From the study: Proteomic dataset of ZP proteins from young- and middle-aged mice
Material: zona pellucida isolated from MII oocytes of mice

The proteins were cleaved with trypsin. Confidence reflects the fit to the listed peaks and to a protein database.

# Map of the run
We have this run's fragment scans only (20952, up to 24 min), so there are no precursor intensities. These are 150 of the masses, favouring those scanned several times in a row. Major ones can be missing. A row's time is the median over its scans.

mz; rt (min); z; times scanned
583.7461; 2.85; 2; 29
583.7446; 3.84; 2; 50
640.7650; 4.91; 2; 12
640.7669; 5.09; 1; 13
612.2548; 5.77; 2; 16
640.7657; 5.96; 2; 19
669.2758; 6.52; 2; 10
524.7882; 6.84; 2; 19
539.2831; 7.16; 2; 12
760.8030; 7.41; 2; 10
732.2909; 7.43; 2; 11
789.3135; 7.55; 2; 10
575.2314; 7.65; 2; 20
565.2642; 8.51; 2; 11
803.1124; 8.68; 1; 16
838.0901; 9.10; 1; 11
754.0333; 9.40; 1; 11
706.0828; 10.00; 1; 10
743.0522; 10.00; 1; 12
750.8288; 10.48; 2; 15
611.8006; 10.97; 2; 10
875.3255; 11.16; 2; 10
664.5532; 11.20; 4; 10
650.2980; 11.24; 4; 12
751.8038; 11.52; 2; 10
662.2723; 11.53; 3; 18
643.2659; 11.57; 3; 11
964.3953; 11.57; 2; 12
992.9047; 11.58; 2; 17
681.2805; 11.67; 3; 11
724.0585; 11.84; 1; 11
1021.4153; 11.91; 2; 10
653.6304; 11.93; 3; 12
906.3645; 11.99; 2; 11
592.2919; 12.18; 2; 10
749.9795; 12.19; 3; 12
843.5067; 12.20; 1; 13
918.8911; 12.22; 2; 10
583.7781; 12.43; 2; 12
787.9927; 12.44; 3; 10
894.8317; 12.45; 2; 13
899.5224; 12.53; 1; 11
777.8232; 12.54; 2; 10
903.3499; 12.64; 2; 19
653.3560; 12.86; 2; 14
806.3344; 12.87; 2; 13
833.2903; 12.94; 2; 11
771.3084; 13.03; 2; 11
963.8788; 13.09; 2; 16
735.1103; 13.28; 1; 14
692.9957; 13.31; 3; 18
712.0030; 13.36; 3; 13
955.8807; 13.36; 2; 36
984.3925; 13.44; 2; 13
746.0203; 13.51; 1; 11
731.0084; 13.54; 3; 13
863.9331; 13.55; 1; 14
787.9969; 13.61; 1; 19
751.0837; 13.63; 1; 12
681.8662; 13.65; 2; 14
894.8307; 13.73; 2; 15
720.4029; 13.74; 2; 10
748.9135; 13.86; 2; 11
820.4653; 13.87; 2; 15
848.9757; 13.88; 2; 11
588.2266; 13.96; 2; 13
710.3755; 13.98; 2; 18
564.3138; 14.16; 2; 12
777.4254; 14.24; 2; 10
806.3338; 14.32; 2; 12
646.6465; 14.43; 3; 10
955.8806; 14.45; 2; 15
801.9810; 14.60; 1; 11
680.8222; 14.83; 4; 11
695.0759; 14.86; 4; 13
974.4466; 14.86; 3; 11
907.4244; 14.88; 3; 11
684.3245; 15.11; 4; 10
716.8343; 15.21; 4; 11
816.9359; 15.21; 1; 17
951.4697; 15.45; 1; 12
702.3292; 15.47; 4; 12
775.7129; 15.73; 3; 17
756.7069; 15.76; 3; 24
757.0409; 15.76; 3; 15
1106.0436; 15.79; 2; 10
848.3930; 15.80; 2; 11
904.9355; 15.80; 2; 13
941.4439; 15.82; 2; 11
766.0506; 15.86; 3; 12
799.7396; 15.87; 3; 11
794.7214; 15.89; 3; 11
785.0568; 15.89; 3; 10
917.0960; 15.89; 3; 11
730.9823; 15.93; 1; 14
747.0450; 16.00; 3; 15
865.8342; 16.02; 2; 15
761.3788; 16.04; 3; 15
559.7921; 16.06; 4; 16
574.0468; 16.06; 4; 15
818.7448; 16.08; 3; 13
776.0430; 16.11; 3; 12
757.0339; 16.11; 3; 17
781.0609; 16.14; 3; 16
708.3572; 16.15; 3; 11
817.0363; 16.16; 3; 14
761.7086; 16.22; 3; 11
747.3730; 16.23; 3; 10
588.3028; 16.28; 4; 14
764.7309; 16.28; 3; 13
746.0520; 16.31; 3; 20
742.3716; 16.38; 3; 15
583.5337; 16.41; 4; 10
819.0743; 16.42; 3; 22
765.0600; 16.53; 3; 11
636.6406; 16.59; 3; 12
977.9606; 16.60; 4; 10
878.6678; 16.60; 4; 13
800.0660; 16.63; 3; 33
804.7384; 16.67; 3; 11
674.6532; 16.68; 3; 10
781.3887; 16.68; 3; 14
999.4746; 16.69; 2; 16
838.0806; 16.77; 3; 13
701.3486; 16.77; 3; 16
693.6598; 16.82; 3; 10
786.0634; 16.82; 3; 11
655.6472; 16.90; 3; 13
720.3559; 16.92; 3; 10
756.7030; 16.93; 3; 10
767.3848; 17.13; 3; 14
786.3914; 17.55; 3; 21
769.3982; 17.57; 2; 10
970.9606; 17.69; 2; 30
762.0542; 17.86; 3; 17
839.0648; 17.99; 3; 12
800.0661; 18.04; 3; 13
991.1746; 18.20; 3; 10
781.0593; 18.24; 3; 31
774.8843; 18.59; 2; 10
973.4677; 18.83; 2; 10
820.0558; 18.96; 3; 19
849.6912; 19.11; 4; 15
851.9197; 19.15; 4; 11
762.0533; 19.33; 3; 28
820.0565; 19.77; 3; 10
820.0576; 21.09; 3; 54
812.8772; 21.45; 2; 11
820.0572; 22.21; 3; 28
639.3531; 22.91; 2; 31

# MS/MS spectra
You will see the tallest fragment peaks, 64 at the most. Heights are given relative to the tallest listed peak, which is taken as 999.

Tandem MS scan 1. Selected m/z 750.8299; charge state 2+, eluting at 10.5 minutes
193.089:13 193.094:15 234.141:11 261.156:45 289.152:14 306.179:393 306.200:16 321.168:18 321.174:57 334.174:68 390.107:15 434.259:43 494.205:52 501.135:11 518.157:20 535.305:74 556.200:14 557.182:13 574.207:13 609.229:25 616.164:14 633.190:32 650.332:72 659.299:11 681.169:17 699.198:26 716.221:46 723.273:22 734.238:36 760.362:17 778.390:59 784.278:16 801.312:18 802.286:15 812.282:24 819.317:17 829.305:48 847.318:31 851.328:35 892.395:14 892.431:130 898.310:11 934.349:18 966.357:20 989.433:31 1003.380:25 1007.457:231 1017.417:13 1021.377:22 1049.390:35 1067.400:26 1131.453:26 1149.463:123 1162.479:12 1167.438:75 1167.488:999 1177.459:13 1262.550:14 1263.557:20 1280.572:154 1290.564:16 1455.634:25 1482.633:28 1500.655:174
Best match: (cam)-YIC(cam)DNQDTISSK, moderate, 75%
Protein: Albumin (ALB, P02769, Bos taurus), a common contaminant, if the peptide is right
Peaks accounted for: a1 (193.094); y2 (234.141); a2 (306.179); y3 (321.174); b2 (334.174); int C(cam)DN (390.107); y4 (434.259); b3 (494.205); y5 (535.305); b4 (609.229); y6 (650.332); b5 (723.273); y7 (778.390); b6 (851.328); y8 (892.431); b7 (966.357); y9 (1007.457); b8-H2O (1049.390); b8 (1067.400); b9-H2O (1162.479); y10 (1167.488); y11-H2O (1262.550); y11-H2O iso1 (1263.557); y11 (1280.572); parent (1500.655)

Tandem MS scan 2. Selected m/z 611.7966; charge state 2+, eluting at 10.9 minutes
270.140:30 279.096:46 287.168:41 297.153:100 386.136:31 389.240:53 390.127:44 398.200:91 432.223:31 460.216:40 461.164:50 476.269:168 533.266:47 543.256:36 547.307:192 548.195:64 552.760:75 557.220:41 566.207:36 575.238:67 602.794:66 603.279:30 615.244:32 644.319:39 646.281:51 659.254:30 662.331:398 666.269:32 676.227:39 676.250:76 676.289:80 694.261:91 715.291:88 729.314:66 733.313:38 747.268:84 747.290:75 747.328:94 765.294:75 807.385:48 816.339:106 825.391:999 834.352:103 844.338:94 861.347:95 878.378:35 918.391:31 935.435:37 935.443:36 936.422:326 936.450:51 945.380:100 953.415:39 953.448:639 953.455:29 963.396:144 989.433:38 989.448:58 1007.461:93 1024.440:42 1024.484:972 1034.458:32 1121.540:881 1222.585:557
Best match: TPAQYDASELK, very high, 99%
Protein: Annexin A2 (Anxa2, P07356)
Peaks accounted for: b3 (270.140); int YD (279.096); int PAQ (297.153); y3 (389.240); b4 (398.200); int PAQY (460.216); y4 (476.269); b5-H2O (543.256); y5 (547.307); y10-NH3++ (552.760); int PAQYD (575.238); parent-H2O++ (602.794); parent-NH3++ (603.279); y6-H2O (644.319); int PAQYDA (646.281); b6-NH3 (659.254); y6 (662.331); b6 (676.289); b7-H2O (729.314); b7 (747.328); y7-H2O (807.385); b8-H2O (816.339); y7 (825.391); b8 (834.352); y8-H2O (935.443); y8-NH3 (936.422); b9-H2O (945.380); y8 (953.455); b9 (963.396); y9-NH3 (1007.461); y9 (1024.484); y10 (1121.540); parent (1222.585)

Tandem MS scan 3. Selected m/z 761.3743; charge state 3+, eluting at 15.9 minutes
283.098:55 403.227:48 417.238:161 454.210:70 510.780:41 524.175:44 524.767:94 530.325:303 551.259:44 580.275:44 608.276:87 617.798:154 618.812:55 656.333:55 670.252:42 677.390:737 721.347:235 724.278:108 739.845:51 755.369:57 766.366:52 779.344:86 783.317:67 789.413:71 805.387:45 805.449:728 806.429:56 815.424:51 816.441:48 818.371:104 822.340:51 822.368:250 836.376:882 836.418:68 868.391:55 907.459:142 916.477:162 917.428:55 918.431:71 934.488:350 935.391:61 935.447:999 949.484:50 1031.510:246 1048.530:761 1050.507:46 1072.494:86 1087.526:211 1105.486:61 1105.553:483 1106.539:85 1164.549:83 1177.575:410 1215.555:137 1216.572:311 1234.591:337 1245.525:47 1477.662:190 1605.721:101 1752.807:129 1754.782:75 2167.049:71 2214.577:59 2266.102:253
Best match: GKLFDSTIADEGTWTLEDRK, low, 60%
Protein: NudC domain-containing protein 2 (Nudcd2, Q9CQ48), if the peptide is right
Peaks accounted for: b10++ (524.767); b11-H2O++ (580.275); b12++ (617.798); parent-H2O+++ (755.369); b9-NH3 (916.477); b10-NH3 (1031.510); b10 (1048.530); y9 (1105.553); b11 (1177.575); b12-H2O (1216.572); b12 (1234.591); b15-NH3 (1605.721)

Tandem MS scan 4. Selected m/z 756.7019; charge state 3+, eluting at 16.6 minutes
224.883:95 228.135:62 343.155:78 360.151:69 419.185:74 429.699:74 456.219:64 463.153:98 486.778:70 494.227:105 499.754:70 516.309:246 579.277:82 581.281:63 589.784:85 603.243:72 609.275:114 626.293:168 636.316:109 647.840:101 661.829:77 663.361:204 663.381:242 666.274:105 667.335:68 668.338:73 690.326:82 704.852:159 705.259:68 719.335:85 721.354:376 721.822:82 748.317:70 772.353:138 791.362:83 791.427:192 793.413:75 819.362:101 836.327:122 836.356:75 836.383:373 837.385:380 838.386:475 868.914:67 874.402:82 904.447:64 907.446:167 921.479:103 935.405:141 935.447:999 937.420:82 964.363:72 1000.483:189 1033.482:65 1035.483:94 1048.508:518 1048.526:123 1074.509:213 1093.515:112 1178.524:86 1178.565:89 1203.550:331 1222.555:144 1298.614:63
Best match: (cam)-LGEHNIDVLEGNEQFINAAK, very low, 30%; LGEH(cam)NIDVLEGNEQFINAAK, very low, 5%
Protein: Trypsin (P00761, Sus scrofa), a common contaminant, if the peptide is right
Peaks accounted for (first sequence): b2 (228.135); int NID (343.155); b4 (494.227); y5 (516.309); b11-NH3++ (609.275); y6 (663.381); y12++ (667.335); b6 (721.354); y7 (791.427); b7-NH3 (819.362); b7 (836.383); b7 iso1 (837.385); b8 (935.447); b9 (1048.526); y10-NH3 (1074.509); y11-NH3 (1203.550)

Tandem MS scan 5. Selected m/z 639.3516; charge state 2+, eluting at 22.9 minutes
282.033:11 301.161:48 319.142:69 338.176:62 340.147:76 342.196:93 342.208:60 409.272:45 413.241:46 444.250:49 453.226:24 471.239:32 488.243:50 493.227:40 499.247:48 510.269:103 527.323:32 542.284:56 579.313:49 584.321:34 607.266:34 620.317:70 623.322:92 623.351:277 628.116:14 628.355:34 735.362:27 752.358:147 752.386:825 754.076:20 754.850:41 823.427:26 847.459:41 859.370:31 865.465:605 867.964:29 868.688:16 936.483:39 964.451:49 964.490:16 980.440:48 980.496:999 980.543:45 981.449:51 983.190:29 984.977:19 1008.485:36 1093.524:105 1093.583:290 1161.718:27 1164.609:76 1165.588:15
Best match: LALDLEIATYR, high, 85%; LALDIEIATYR, very low, 10%
Protein: Keratin, type II cytoskeletal 1 (KRT1, P04264, Homo sapiens) (or a close relative), a common contaminant
Peaks accounted for (first sequence): y2 (338.176); int LDL (342.196); b4 (413.241); int LDLE (471.239); y4-NH3 (493.227); y4 (510.269); y5 (623.351); y6-NH3 (735.362); y6 (752.386); y7-H2O (847.459); y7 (865.465); y8 (980.496); y9 (1093.583); y10 (1164.609)

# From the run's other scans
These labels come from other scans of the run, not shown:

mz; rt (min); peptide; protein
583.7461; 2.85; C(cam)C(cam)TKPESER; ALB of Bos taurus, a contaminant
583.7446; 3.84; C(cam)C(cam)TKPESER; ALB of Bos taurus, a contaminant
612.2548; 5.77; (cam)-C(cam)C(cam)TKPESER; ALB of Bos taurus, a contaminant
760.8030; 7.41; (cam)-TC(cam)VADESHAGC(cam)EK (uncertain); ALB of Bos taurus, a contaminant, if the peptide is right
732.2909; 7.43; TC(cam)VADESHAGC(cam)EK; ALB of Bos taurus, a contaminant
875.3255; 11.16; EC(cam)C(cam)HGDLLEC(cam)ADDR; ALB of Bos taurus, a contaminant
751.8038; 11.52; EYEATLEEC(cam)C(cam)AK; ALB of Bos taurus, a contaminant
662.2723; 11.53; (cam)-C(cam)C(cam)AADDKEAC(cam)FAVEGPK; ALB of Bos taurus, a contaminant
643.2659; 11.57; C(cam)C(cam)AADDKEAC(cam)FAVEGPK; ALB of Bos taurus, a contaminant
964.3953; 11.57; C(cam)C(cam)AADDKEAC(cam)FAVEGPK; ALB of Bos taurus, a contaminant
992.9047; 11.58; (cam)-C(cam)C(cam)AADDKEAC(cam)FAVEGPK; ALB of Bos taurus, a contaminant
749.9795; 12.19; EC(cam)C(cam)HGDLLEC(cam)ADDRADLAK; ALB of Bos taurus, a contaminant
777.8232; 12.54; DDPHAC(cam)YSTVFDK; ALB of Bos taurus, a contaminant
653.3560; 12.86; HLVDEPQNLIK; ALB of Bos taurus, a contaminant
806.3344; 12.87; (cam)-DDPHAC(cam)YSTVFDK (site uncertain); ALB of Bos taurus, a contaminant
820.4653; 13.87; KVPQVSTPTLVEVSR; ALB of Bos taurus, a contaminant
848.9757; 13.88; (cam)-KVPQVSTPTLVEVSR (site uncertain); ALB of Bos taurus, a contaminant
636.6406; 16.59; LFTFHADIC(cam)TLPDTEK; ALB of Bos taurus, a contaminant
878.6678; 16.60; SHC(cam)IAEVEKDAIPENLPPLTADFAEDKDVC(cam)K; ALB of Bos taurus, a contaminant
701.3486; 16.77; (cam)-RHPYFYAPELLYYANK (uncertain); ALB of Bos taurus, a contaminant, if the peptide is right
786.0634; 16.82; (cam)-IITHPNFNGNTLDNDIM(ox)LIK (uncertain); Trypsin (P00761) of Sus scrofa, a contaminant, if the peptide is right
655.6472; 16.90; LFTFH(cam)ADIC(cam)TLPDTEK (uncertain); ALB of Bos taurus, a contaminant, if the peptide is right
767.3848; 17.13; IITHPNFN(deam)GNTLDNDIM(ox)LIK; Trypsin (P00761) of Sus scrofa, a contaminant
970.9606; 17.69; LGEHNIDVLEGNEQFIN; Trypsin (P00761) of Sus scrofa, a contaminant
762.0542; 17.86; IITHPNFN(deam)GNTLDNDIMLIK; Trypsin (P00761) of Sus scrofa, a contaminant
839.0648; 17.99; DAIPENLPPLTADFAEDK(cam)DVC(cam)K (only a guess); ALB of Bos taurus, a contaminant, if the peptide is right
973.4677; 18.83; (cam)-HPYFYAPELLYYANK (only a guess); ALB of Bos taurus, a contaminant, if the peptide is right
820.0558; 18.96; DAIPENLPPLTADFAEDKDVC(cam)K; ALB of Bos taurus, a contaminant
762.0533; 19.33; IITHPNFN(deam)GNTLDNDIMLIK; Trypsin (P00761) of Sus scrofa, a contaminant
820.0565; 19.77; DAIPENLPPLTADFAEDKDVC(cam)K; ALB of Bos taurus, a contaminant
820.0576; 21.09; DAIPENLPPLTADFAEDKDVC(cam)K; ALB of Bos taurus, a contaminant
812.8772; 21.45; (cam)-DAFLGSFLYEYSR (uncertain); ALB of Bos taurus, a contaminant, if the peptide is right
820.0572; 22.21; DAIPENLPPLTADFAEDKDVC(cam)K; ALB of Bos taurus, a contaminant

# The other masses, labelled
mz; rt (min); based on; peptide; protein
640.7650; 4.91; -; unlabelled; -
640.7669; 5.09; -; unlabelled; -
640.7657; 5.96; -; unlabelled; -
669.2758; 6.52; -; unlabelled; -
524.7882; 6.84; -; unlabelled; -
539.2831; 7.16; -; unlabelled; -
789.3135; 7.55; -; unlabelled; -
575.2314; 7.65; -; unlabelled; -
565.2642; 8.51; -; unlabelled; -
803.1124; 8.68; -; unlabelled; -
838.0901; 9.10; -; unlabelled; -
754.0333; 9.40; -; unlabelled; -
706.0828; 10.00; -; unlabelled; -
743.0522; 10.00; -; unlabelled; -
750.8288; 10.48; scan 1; (cam)-YIC(cam)DNQDTISSK (uncertain); ALB of Bos taurus, a contaminant, if the peptide is right
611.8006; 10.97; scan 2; TPAQYDASELK; Anxa2
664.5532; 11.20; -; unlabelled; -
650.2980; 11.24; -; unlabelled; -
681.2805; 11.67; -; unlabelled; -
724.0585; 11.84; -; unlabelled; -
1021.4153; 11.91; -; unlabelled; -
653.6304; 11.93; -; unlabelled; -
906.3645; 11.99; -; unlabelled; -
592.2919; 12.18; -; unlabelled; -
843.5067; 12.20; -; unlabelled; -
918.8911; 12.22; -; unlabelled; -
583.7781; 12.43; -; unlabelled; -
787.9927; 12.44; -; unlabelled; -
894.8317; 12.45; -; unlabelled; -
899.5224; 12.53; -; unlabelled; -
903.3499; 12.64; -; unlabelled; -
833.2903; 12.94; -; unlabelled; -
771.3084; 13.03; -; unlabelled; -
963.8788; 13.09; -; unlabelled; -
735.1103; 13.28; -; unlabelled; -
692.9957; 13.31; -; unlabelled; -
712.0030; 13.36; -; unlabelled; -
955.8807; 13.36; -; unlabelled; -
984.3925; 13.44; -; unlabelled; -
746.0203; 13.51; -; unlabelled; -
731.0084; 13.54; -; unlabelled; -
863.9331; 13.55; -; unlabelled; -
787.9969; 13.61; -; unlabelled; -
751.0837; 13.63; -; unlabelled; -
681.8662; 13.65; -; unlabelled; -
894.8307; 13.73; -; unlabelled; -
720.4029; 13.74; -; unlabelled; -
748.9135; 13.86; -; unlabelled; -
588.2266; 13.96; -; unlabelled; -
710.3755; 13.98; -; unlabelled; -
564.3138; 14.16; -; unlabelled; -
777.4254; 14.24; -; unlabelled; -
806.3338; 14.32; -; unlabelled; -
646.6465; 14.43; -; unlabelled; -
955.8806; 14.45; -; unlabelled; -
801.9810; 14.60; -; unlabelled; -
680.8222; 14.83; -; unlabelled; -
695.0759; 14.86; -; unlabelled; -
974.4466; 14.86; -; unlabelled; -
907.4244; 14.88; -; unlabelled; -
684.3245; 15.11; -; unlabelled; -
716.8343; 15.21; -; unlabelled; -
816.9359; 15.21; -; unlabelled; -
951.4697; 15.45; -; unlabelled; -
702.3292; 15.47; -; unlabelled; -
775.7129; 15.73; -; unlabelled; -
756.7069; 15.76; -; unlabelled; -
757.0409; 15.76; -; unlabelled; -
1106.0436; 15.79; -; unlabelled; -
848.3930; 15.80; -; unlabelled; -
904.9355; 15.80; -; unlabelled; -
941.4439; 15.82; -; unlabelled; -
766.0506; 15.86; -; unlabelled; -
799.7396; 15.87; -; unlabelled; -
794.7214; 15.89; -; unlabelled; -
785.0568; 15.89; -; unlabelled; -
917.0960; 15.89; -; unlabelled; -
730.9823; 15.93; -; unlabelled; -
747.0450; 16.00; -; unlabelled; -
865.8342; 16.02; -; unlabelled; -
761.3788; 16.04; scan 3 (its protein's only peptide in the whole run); GKLFDSTIADEGTWTLEDRK (uncertain); Nudcd2, if the peptide is right (rests on one peptide)
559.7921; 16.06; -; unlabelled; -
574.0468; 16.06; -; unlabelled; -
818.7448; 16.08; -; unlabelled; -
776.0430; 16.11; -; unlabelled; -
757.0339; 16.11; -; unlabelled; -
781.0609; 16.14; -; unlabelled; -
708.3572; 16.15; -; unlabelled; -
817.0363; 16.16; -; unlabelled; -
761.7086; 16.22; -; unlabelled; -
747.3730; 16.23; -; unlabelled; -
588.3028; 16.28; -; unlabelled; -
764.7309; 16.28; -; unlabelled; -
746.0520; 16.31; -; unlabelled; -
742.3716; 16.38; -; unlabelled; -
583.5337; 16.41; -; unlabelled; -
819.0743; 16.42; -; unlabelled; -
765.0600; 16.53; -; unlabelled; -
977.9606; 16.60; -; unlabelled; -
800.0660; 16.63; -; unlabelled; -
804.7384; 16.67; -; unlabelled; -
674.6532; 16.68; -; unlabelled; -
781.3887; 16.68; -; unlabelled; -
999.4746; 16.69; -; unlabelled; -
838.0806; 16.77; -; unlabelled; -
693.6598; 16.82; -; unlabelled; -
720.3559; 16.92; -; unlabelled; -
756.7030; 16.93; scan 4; (cam)-LGEHNIDVLEGNEQFINAAK (only a guess); Trypsin (P00761) of Sus scrofa, a contaminant, if the peptide is right
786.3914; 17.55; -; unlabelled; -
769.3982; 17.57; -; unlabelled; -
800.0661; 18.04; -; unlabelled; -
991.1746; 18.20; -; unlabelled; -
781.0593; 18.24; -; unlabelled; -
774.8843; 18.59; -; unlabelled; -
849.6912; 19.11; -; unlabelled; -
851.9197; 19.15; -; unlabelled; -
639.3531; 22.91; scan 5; LALDLEIATYR; KRT1 of Homo sapiens (or a close relative), a contaminant

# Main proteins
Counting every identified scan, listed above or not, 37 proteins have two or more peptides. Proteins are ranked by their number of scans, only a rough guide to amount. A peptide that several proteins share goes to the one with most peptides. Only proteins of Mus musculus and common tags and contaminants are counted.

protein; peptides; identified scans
Albumin (ALB, P02769, Bos taurus), a common contaminant; 153; 1262
Trypsin (P00761, Sus scrofa), a common contaminant; 37; 344
Keratin, type II cytoskeletal 1 (KRT1, P04264, Homo sapiens), a common contaminant; 41; 204
Keratin, type I cytoskeletal 9 (KRT9, P35527, Homo sapiens), a common contaminant; 28; 93
Keratin, type I cytoskeletal 10 (KRT10, P13645, Homo sapiens), a common contaminant; 32; 92
Keratin, type II cytoskeletal 2 epidermal (KRT2, P35908, Homo sapiens), a common contaminant; 26; 76
Serotransferrin (TF, Q29443, Bos taurus), a common contaminant; 22; 59
Zona pellucida sperm-binding protein 2 (Zp2, P20239); 24; 54
Zona pellucida sperm-binding protein 3 (Zp3, P10761); 16; 50
Annexin A2 (Anxa2, P07356); 11; 44
Keratin, type I cytoskeletal 14 (KRT14, P02533, Homo sapiens), a common contaminant; 12; 28
Keratin, type II cytoskeletal 5 (KRT5, P13647, Homo sapiens), a common contaminant; 11; 25
Transthyretin (TTR, O46375, Bos taurus), a common contaminant; 7; 25
Zona pellucida sperm-binding protein 1 (Zp1, Q62005); 8; 19
Transaldolase (Taldo1, Q93092); 8; 16
CUB and zona pellucida-like domain-containing protein 1 (Cuzd1, P70412); 4; 16
Heat shock 70 kDa protein 1A (Hspa1a, Q61696) (or a close relative); 7; 11
Endoplasmic reticulum chaperone BiP (Hspa5, P20029); 5; 11
trypsin (Try10, Q792Z1); 4; 10
Keratin, type II cytoskeletal 6A (KRT6A, P02538, Homo sapiens), a common contaminant; 3; 6
Alpha-1-antiproteinase (SERPINA1, P34955, Bos taurus), a common contaminant; 5; 5
Complement C3 (C3, P01027); 2; 5
Inter-alpha-trypsin inhibitor heavy chain H4 (ITIH4, Q3T052, Bos taurus), a common contaminant; 2; 5
Antithrombin-III (SERPINC1, P41361, Bos taurus), a common contaminant; 4; 4
Ubiquitin-ribosomal protein eS31 fusion protein (Rps27a, P62983) (or a close relative); 3; 4
Regucalcin (Rgn, Q64374); 3; 4
Dermcidin (DCD, P81605, Homo sapiens), a common contaminant; 3; 4
Tubulin beta-4B chain (Tubb4b, P68372) (or a close relative); 2; 4
Albumin (ALB, P02768, Homo sapiens), a common contaminant; 2; 4
Filaggrin-2 (FLG2, Q5D862, Homo sapiens), a common contaminant; 2; 4
Succinyl-CoA:3-ketoacid coenzyme A transferase 2A, mitochondrial (Oxct2a, Q9JJN4) (or a close relative); 2; 3
Keratin, type I cytoskeletal 16 (KRT16, P08779, Homo sapiens), a common contaminant; 2; 3
Desmoglein-1 (DSG1, Q02413, Homo sapiens), a common contaminant; 2; 3
Glutathione S-transferase Mu 4 (Gstm4, Q8R5I6) (or a close relative); 2; 2
Lactadherin (Mfge8, P21956); 2; 2
Hexokinase-1 (Hk1, P17710); 2; 2
Nucleoside diphosphate kinase B (Nme2, Q01768); 2; 2